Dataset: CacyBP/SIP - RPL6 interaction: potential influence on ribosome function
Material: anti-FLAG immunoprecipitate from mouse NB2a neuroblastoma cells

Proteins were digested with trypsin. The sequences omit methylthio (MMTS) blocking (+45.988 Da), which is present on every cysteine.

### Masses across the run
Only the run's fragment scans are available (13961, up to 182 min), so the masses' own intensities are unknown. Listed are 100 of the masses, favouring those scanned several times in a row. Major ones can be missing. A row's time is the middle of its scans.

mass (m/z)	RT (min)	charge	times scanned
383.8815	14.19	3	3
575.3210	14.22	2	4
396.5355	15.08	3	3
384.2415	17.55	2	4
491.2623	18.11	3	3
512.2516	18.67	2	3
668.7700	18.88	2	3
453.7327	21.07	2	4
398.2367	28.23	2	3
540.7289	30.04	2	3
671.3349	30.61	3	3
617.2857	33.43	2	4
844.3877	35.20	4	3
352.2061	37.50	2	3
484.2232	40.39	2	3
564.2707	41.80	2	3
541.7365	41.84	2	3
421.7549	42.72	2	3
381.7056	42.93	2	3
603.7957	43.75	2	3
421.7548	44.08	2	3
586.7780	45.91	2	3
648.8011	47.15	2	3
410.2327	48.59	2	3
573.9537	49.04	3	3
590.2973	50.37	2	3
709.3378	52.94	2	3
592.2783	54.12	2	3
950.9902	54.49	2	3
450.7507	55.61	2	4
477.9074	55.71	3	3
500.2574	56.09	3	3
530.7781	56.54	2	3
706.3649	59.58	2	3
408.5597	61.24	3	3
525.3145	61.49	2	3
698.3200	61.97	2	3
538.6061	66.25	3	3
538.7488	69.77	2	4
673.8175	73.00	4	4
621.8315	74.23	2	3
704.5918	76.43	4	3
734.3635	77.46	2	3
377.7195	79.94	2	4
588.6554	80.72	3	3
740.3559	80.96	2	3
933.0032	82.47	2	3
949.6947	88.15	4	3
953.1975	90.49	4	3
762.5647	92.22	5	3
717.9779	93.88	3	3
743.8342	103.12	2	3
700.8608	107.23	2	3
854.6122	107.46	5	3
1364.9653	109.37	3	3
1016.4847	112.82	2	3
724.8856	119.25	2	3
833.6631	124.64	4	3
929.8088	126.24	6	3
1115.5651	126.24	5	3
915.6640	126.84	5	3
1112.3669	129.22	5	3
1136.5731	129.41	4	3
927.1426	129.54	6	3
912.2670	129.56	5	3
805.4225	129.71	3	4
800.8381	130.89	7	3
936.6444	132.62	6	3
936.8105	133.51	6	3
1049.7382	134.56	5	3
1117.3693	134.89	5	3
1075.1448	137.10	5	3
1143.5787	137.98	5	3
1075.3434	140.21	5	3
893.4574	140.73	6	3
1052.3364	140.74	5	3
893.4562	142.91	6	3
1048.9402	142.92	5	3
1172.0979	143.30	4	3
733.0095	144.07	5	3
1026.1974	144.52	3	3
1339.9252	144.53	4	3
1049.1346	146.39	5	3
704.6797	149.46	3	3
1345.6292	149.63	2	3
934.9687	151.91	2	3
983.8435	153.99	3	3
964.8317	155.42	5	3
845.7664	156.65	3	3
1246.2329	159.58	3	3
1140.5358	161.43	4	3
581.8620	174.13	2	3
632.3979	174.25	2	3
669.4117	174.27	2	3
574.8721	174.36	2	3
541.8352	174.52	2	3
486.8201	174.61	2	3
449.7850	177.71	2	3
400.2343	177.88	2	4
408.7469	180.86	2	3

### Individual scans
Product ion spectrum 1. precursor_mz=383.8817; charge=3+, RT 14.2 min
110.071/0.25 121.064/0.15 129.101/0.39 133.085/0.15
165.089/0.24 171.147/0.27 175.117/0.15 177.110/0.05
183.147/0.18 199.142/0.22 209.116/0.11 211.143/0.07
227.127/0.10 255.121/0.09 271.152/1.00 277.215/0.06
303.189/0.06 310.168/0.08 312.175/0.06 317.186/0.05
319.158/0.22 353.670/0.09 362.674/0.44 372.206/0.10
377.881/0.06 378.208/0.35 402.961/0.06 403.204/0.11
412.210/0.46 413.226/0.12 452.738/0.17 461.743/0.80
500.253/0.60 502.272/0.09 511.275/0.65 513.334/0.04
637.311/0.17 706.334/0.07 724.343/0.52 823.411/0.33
Ion assignments:
175.117: y1 +R
312.175: y2 +H
413.226: y3 +T
500.253: y4 +S
637.311: y5 +H
319.158: y5(2+)
724.343: y6 +S
362.674: y6(2+)
823.411: y7 +V
412.210: y7(2+)
461.743: y8(2+) +V
511.275: y9(2+) +V
513.334: b5
706.334: y6-H2O
353.670: y6-H2O(2+)
403.204: y7-H2O(2+)
452.738: y8-H2O(2+)
502.272: y9-H2O(2+)
211.143: b2-NH3
317.186: b6-NH3(2+)
377.881: parent-H2O(3+)
378.208: parent-NH3(3+)
171.147: int. VV-CO
199.142: int. VV
110.071: immonium H
Peptide call: KVVVSHSTHR [0.99]

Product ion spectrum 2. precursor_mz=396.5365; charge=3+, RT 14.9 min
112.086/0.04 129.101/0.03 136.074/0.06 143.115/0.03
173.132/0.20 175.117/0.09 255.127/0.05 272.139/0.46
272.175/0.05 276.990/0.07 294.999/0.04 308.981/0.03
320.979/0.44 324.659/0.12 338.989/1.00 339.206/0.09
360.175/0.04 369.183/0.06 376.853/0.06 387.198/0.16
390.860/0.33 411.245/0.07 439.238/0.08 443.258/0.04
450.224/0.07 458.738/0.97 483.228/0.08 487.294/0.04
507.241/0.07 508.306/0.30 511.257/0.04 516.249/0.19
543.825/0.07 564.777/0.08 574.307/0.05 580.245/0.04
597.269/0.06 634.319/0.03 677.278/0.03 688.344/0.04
Ion assignments:
175.117: y1 +R
272.175: y2 +P
458.738: y7(2+)
516.249: y8(2+) +D
272.139: b2 +RD
369.183: b3 +P
483.228: b4 +N
597.269: b5 +N
507.241: b8(2+) +YRP
411.245: y3-NH3
574.307: y4-NH3
688.344: y5-NH3
450.224: y7-NH3(2+)
580.245: b5-NH3
390.860: parent-NH3(3+)
112.086: immonium R-NH3
136.074: immonium Y
Peptide call: RDPNNYRPR [0.99]

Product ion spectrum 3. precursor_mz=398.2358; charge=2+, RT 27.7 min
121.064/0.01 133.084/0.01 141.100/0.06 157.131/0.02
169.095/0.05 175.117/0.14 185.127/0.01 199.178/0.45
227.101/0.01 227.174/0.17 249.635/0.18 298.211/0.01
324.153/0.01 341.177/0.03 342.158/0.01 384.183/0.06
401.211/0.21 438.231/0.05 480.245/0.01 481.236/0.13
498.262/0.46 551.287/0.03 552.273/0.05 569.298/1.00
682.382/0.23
Ion assignments:
175.117: y1 +R
401.211: y3 +PE
498.262: y4 +P
249.635: y4(2+)
569.298: y5 +A
682.382: y6 +I
227.174: b2 +II
298.211: b3 +A
384.183: y3-NH3
481.236: y4-NH3
551.287: y5-H2O
552.273: y5-NH3
199.178: a2
141.100: int. AP-CO
157.131: int. IA-CO
169.095: int. AP
185.127: int. IA
227.101: int. PE
324.153: int. PPE
Peptide call: IIAPPER [0.99]

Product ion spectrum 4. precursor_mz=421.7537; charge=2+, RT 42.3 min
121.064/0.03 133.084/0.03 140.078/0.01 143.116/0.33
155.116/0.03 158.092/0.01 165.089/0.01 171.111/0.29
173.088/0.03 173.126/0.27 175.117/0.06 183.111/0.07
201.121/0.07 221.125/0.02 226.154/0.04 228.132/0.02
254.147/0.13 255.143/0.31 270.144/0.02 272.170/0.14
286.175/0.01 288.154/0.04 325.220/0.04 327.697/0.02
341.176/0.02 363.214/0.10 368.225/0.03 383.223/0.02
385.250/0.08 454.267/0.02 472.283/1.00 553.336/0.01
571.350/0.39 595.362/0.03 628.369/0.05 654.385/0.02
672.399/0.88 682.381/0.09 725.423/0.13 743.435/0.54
Ion assignments:
175.117: y1 +R
272.170: y2 +P
385.250: y3 +L
472.283: y4 +S
286.175: y5(2+) +V
672.399: y6 +T
743.435: y7 +A
171.111: b2 +VA
571.350: b6
158.092: y1-NH3
255.143: y2-NH3
368.225: y3-NH3
454.267: y4-H2O
228.132: y4-NH3(2+)
654.385: y6-H2O
327.697: y6-H2O(2+)
725.423: y7-H2O
363.214: y7-H2O(2+)
254.147: b3-H2O
553.336: b6-H2O
143.116: a2
173.126: int. TV-CO
183.111: int. TV-H2O
201.121: int. TV
270.144: int. TVS-H2O
288.154: int. TVS
Peptide call: VATVSLPR [0.99]

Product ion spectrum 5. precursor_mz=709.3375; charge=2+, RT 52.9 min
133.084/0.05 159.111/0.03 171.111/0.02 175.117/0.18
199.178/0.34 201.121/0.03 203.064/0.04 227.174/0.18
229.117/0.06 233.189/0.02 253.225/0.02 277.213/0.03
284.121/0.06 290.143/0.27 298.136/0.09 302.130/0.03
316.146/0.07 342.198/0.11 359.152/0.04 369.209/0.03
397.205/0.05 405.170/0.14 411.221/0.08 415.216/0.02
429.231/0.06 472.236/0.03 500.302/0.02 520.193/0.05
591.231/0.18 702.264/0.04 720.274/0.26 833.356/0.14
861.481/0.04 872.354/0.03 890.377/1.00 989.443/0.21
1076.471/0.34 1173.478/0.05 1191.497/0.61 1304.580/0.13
Ion assignments:
175.117: y1 +R
290.143: y2 +D
405.170: y3 +D
520.193: y4 +D
591.231: y5 +A
720.274: y6 +E
833.356: y7 +I
890.377: y8 +G
989.443: y9 +V
1076.471: y10 +S
1191.497: y11 +D
1304.580: y12 +L
227.174: b2 +IL
342.198: b3 +D
429.231: b4 +S
702.264: y6-H2O
872.354: y8-H2O
1173.478: y11-H2O
411.221: b4-H2O
199.178: a2
171.111: int. GI
201.121: int. LD-CO
203.064: int. DS
229.117: int. LD
284.121: int. DSV-H2O
298.136: int. LDS-H2O
302.130: int. DSV
316.146: int. LDS
359.152: int. DSVG
415.216: int. LDSV
Peptide call: ILDSVGIEADDDR [0.99]

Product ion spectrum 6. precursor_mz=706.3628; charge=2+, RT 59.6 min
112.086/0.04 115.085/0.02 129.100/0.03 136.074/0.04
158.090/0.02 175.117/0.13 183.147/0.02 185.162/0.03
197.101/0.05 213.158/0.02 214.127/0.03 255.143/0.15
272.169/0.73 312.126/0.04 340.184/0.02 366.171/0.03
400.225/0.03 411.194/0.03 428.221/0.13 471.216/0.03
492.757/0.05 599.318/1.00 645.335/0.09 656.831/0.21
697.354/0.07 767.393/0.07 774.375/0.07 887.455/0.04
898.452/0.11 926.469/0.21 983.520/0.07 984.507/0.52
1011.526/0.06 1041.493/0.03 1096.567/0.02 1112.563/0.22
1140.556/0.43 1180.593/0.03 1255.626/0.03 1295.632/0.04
Ion assignments:
175.117: y1 +R
272.169: y2 +P
645.335: y5 +MIE
774.375: y6 +E
887.455: y7 +L
984.507: y8 +P
492.757: y8(2+)
599.318: y10(2+) +GR
656.831: y11(2+) +N[Deamidated]
428.221: b4
767.393: b7 +PLE
1011.526: b9 +MI
1140.556: b10 +E
158.090: y1-NH3
255.143: y2-NH3
1180.593: y10-NH3
1295.632: y11-NH3
411.194: b4-NH3
400.225: a4
983.520: a9
1112.563: a10
697.354: parent-H2O(2+)
214.127: int. GR
340.184: int. PLE
112.086: immonium R-NH3
Peptide call: VN[Deamidated]GRPLEMIEPR [0.99]

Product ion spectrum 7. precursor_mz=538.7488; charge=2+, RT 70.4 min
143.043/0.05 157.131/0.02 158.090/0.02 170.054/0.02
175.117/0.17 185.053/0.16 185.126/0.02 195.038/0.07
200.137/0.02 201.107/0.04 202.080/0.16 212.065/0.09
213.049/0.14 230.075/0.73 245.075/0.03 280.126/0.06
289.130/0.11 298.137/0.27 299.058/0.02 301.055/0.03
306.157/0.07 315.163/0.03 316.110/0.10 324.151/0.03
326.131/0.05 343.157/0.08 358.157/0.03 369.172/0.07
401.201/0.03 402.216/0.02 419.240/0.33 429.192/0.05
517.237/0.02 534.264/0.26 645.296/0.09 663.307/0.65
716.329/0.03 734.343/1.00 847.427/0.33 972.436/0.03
Ion assignments:
175.117: y1 +R
306.157: y2 +M
419.240: y3 +I
534.264: y4 +D
663.307: y5 +E
734.343: y6 +A
847.427: y7 +L
230.075: b2 +DN
343.157: b3 +L
158.090: y1-NH3
289.130: y2-NH3
402.216: y3-NH3
517.237: y4-NH3
645.296: y5-H2O
716.329: y6-H2O
212.065: b2-H2O
213.049: b2-NH3
326.131: b3-NH3
202.080: a2
315.163: a3
157.131: int. LA-CO
185.126: int. LA
245.075: int. ED
316.110: int. AED
358.157: int. EDI
429.192: int. LAED
Peptide call: DNLAEDIMR [0.99]

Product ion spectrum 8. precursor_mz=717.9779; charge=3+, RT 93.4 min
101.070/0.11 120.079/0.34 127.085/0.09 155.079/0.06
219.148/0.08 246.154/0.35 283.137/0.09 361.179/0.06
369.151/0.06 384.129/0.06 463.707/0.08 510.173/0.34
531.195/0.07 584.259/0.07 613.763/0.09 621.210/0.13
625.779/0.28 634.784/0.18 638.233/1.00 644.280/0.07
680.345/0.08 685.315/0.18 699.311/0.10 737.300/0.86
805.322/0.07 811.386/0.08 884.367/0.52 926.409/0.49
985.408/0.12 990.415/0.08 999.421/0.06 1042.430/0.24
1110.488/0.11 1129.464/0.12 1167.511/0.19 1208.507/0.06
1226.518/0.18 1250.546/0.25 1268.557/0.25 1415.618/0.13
Ion assignments:
246.154: y2 +AR
361.179: y3 +D
510.173: y4 +C
638.233: y5 +Q
737.300: y6 +V
369.151: y6(2+)
884.367: y7 +F
985.408: y8 +T
1042.430: y9 +G
1129.464: y10 +S
1226.518: y11 +P
613.763: y11(2+)
805.322: y14(2+) +HMD
999.421: y17(2+) +QLF
155.079: b2 +GP
283.137: b3 +Q
680.345: b6 +LFH
811.386: b7 +M
926.409: b8 +D
463.707: b8(2+)
1110.488: b10 +PS
1167.511: b11 +G
584.259: b11(2+)
1268.557: b12 +T
634.784: b12(2+)
1415.618: b13 +F
621.210: y5-NH3
1208.507: y11-H2O
990.415: y17-H2O(2+)
1250.546: b12-H2O
625.779: b12-H2O(2+)
699.311: b13-H2O(2+)
127.085: a2
384.129: int. HMD
531.195: int. FHMD
101.070: immonium Q
120.079: immonium F
Peptide call: GPQLFHMDPSGTFVQCDAR [0.99]

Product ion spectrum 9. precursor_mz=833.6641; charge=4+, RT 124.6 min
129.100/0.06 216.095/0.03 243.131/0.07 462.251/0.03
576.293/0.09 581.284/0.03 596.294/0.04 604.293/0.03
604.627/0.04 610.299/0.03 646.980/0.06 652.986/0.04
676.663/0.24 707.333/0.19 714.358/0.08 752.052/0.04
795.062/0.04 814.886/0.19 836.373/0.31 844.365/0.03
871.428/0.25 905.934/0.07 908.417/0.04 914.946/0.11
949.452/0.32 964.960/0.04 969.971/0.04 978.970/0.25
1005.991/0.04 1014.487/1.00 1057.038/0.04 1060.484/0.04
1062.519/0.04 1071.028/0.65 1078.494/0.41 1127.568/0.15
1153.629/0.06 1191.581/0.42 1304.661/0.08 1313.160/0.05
Ion assignments:
462.251: y4
576.293: y5 +N
707.333: y6 +M
836.373: y7 +E
949.452: y8 +L
1078.494: y9 +E
1191.581: y10 +L
596.294: y10(2+)
1304.661: y11 +L
1062.519: y19(2+)
814.886: b15(2+)
871.428: b16(2+) +I
581.284: b16(3+)
914.946: b17(2+) +S
610.299: b17(3+)
978.970: b18(2+) +Q
652.986: b18(3+)
1014.487: b19(2+) +A
676.663: b19(3+)
1071.028: b20(2+) +L
714.358: b20(3+)
1127.568: b21(2+) +L
752.052: b21(3+)
795.062: b22(3+) +E
1313.160: b24(2+) +LE
129.100: y1-H2O
1060.484: y9-H2O
905.934: b17-H2O(2+)
969.971: b18-H2O(2+)
216.095: int. SQ
243.131: int. LE
Peptide call: IVKPN[Deamidated]GEKPDEFESGISQALLELEMNSDLK [0.75]

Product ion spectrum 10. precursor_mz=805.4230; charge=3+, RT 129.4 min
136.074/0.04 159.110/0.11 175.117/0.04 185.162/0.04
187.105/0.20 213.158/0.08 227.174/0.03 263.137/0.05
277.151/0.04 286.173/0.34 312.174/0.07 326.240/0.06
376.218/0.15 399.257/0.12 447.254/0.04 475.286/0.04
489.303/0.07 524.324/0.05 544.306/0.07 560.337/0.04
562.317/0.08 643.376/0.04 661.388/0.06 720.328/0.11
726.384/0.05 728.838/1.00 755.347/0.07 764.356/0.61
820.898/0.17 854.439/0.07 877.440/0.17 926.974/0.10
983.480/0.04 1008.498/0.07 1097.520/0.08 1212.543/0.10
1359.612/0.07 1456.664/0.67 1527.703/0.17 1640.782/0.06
Ion assignments:
175.117: y1 +R
312.174: y2 +H
524.324: y4 +LV
726.384: y6 +SD
854.439: y7 +Q
983.480: y8 +E
1097.520: y9 +N
1212.543: y10 +D
1359.612: y11 +F
1456.664: y12 +P
728.838: y12(2+)
1527.703: y13 +A
764.356: y13(2+)
1640.782: y14 +L
820.898: y14(2+)
877.440: y15(2+) +I
926.974: y16(2+) +V
1008.498: y17(2+) +Y
187.105: b2 +SV
286.173: b3 +V
399.257: b4 +L
562.317: b5 +Y
661.388: b6 +V
720.328: y12-NH3(2+)
755.347: y13-H2O(2+)
544.306: b5-H2O
643.376: b6-H2O
159.110: a2
185.162: int. VL-CO
213.158: int. VL
227.174: int. IL
263.137: int. YV
277.151: int. LY
326.240: int. VIL
376.218: int. VLY
475.286: int. VVLY
489.303: int. LYVI
136.074: immonium Y
Peptide call: SVVLYVILAPFDNEQSDLVHR [0.99]

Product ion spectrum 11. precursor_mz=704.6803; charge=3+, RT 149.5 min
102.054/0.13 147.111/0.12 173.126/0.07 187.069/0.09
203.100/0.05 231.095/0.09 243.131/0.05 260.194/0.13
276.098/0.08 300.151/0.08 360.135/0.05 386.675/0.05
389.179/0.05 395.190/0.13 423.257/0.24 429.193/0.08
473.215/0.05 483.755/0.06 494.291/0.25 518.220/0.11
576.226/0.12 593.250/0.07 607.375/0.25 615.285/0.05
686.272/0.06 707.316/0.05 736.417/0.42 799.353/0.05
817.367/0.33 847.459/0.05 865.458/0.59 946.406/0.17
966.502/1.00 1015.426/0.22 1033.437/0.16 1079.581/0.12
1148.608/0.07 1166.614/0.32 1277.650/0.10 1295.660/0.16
Ion assignments:
147.111: y1 +K
260.194: y2 +L
423.257: y3 +Y
494.291: y4 +A
607.375: y5 +L
736.417: y6 +E
865.458: y7 +E
966.502: y8 +T
483.755: y8(2+)
1079.581: y9 +L
1166.614: y10 +S
1295.660: y11 +E
187.069: b2 +AD
300.151: b3 +L
429.193: b4 +E
576.226: b5 +M[Oxidation]
817.367: b7 +QI
946.406: b8 +E
1033.437: b9 +S
1148.608: y10-H2O
1277.650: y11-H2O
686.272: b6-H2O
799.353: b7-H2O
1015.426: b9-H2O
203.100: int. TE-CO
231.095: int. TE
243.131: int. LE
276.098: int. M[Oxidation]Q
360.135: int. TEE
389.179: int. M[Oxidation]QI
473.215: int. LTEE
518.220: int. LEM[Oxidation]Q
102.054: immonium E
Peptide call: ADLEM[Oxidation]QIESLTEELAYLK [0.99]

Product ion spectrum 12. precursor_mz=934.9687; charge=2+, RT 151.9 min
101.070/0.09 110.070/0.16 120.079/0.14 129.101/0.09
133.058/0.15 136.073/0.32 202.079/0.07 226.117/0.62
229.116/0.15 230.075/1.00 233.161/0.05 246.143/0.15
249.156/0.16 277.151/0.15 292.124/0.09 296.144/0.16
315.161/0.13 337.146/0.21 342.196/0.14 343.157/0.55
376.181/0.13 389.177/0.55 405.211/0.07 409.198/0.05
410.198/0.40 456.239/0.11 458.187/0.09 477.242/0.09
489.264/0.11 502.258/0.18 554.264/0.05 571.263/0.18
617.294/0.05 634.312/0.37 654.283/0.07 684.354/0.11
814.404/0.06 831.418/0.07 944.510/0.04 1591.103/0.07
Ion assignments:
133.058: y1 +N
246.143: y2 +L
409.198: y3 +Y
634.312: y5 +PQ
230.075: b2 +DN
343.157: b3 +I
456.239: b4 +I
571.263: b5 +D
684.354: b6 +L
831.418: b7 +F
944.510: b8 +L
229.116: y2-NH3
617.294: y5-NH3
202.079: a2
315.161: a3
226.117: int. QP
249.156: int. LY-CO
277.151: int. LY
292.124: int. YQ
342.196: int. IID
376.181: int. DLF
389.177: int. YQP
405.211: int. LYQ
489.264: int. IDLF
502.258: int. LYQP
101.070: immonium Q
120.079: immonium F
136.073: immonium Y
Peptide call: DNIIDLFLYQPQYLN [0.99]

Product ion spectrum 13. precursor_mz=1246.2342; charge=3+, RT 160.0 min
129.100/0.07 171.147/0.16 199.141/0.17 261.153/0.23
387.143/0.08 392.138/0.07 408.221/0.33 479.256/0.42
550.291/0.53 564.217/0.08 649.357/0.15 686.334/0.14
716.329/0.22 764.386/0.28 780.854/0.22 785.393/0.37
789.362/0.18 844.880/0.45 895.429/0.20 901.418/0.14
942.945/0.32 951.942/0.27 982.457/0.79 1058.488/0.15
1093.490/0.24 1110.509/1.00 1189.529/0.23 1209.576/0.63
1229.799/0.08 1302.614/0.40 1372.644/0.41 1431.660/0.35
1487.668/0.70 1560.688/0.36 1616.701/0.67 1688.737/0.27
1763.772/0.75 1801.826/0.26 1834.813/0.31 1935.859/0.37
Ion assignments:
261.153: y2 +NK
408.221: y3 +F
479.256: y4 +A
550.291: y5 +A
649.357: y6 +V
764.386: y7 +D
895.429: y8 +M
982.457: y9 +S
1110.509: y10 +Q
1209.576: y11 +V
1372.644: y12 +Y
1487.668: y13 +D
1616.701: y14 +E
1763.772: y15 +F
1834.813: y16 +A
1935.859: y17 +T
199.141: b2 +VV
686.334: b6
785.393: b7 +V
1058.488: b10 +GTD
1189.529: b11 +M
1302.614: b12 +L
1431.660: b13 +E
716.329: b13(2+)
1560.688: b14 +E
780.854: b14(2+)
1688.737: b15 +Q
844.880: b15(2+)
1801.826: b16 +I
901.418: b16(2+)
951.942: b17(2+) +T
129.100: y1-H2O
1093.490: y10-NH3
942.945: b17-H2O(2+)
171.147: a2
392.138: int. FED
Peptide call: VVEDDKVGTDMLEEQITAFEDYVQSMDVAAFNK [0.99]

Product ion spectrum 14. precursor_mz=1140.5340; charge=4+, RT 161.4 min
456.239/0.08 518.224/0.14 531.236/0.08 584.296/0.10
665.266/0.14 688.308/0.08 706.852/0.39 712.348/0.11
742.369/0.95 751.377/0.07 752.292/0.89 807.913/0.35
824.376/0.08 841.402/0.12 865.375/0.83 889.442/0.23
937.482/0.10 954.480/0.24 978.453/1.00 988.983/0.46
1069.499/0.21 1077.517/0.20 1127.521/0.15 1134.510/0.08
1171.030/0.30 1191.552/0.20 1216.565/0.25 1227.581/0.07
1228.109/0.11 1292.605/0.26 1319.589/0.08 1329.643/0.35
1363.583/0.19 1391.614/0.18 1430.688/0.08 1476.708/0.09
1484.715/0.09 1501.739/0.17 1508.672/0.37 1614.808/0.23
Ion assignments:
518.224: y4
665.266: y5 +M[Oxidation]
752.292: y6 +S
865.375: y7 +L
978.453: y8 +I
1077.517: y9 +V
1191.552: y10 +N
1292.605: y11 +T
1508.672: y13 +SE
1127.521: y19(2+)
1171.030: y20(2+) +S
1227.581: y21(2+) +L
1391.614: y24(2+) +QAE
456.239: b4
584.296: b5 +Q
712.348: b6 +Q
841.402: b7 +E
954.480: b8 +I
1069.499: b9 +D
1216.565: b10 +F
1329.643: b11 +L
1430.688: b12 +T
1501.739: b13 +A
1614.808: b14 +L
824.376: b7-NH3
1484.715: b13-NH3
Peptide call: LDNLQQEIDFLTALYQAELSQM[Oxidation]QTQISETNVILSM[Oxidation]DNNR [0.99]

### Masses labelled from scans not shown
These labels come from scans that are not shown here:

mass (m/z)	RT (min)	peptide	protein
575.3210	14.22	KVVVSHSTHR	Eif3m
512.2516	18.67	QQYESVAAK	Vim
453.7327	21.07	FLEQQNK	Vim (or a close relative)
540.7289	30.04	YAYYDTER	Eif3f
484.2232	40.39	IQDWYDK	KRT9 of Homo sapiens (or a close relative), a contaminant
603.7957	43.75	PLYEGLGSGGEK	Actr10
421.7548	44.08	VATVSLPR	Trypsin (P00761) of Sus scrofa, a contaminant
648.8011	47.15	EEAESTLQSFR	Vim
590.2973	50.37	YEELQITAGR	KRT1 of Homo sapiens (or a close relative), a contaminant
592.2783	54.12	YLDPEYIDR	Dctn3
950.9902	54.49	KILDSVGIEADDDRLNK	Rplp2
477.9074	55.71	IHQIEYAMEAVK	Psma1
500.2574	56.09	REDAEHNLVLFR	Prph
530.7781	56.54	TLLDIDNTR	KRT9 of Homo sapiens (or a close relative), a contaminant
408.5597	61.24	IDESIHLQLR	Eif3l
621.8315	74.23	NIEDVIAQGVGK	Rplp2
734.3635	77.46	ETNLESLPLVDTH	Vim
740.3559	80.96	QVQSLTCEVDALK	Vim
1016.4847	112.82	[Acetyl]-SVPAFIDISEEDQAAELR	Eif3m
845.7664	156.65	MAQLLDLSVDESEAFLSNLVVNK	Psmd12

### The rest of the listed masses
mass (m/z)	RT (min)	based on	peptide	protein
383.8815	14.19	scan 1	KVVVSHSTHR	Eif3m
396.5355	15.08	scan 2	RDPNNYRPR	Abce1
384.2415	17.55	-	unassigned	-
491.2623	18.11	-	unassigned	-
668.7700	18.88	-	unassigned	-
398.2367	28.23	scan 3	IIAPPER	Actg1 (or a close relative)
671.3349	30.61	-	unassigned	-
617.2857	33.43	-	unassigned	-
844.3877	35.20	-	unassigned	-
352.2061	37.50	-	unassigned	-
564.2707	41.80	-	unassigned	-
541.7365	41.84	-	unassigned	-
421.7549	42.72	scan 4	VATVSLPR	Trypsin (P00761) of Sus scrofa, a contaminant
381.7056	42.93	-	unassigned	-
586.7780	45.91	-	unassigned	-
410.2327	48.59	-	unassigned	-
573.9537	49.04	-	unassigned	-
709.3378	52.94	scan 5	ILDSVGIEADDDR	Rplp2
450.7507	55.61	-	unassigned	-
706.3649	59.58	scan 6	VN[Deamidated]GRPLEMIEPR	Rps16
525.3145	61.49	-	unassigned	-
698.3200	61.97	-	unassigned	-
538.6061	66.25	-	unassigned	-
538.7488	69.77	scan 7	DNLAEDIMR	Vim
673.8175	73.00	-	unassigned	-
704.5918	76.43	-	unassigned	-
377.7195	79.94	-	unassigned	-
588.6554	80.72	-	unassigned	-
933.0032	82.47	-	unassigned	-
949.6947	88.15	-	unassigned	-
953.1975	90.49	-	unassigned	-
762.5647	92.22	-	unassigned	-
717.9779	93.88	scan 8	GPQLFHMDPSGTFVQCDAR	Psma5
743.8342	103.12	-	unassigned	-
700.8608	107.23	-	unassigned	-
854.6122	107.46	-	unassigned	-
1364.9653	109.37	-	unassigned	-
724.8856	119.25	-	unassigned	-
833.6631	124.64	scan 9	IVKPN[Deamidated]GEKPDEFESGISQALLELEMNSDLK (uncertain)	Rps7, if the peptide is right
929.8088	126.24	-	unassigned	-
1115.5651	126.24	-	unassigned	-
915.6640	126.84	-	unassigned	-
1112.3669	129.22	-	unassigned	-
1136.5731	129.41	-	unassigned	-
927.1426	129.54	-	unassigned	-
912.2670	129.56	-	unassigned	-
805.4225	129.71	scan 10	SVVLYVILAPFDNEQSDLVHR	Psmd12
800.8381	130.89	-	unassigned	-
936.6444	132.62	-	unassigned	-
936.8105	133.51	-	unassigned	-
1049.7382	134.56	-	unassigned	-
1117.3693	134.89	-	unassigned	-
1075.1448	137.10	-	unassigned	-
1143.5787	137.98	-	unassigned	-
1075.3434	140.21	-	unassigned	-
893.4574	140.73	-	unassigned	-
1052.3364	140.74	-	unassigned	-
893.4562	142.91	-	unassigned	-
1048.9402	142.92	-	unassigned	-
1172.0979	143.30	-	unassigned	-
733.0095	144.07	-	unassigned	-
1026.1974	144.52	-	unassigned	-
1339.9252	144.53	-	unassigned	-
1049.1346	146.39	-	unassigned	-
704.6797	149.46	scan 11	ADLEM[Oxidation]QIESLTEELAYLK	KRT10 of Homo sapiens (or a close relative), a contaminant
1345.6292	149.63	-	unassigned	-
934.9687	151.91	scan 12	DNIIDLFLYQPQYLN	Eif3e
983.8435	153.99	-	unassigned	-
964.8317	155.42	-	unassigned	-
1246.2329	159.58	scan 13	VVEDDKVGTDMLEEQITAFEDYVQSMDVAAFNK	Eef1b
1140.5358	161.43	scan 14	LDNLQQEIDFLTALYQAELSQM[Oxidation]QTQISETNVILSM[Oxidation]DNNR	KRT1 of Homo sapiens (or a close relative), a contaminant
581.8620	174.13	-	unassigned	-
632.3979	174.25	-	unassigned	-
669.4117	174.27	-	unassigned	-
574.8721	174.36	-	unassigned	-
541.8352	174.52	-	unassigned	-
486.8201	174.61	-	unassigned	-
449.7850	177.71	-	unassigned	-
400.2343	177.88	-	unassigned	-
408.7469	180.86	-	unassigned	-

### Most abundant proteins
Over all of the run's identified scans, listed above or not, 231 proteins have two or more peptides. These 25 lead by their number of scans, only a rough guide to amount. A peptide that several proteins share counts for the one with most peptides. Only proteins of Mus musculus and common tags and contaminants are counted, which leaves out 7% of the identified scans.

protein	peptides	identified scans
Vimentin (Vim, P20152)	40	122
Actin, cytoplasmic 2 (Actg1, P63260)	29	122
26S proteasome non-ATPase regulatory subunit 2 (Psmd2, Q8VDM4)	35	65
Peripherin (Prph, P15331)	31	60
Filamin-A (Flna, Q8BTM8)	43	56
Eukaryotic translation initiation factor 3 subunit L (Eif3l, Q8QZY1)	32	55
Keratin, type I cytoskeletal 10 (KRT10, P13645, Homo sapiens), a common contaminant	25	54
Eukaryotic translation initiation factor 3 subunit M (Eif3m, Q99JX4)	21	54
Spectrin alpha chain, non-erythrocytic 1 (Sptan1, P16546)	44	53
Eukaryotic translation initiation factor 3 subunit E (Eif3e, P60229)	28	47
Albumin (ALB, P02769, Bos taurus), a common contaminant	28	46
26S proteasome non-ATPase regulatory subunit 11 (Psmd11, Q8BG32)	24	45
Mitogen-activated protein kinase 14 (Mapk14, P47811)	22	44
Large ribosomal subunit protein P2 (Rplp2, P99027)	11	44
Trypsin (P00761, Sus scrofa), a common contaminant	14	40
Keratin, type II cytoskeletal 1 (KRT1, P04264, Homo sapiens), a common contaminant	23	38
Dynactin subunit 2 (Dctn2, Q99KJ8)	18	34
Tropomodulin-3 (Tmod3, Q9JHJ0)	16	32
Eukaryotic translation initiation factor 3 subunit F (Eif3f, Q9DCH4)	16	31
26S proteasome non-ATPase regulatory subunit 12 (Psmd12, Q9D8W5)	18	30
Microtubule-associated protein 1B (Map1b, P14873)	24	29
26S proteasome non-ATPase regulatory subunit 13 (Psmd13, Q9WVJ2)	19	28
26S proteasome non-ATPase regulatory subunit 1 (Psmd1, Q3TXS7)	18	28
Small ribosomal subunit protein RACK1 (Rack1, P68040)	18	26
ATP-binding cassette sub-family E member 1 (Abce1, P61222)	17	25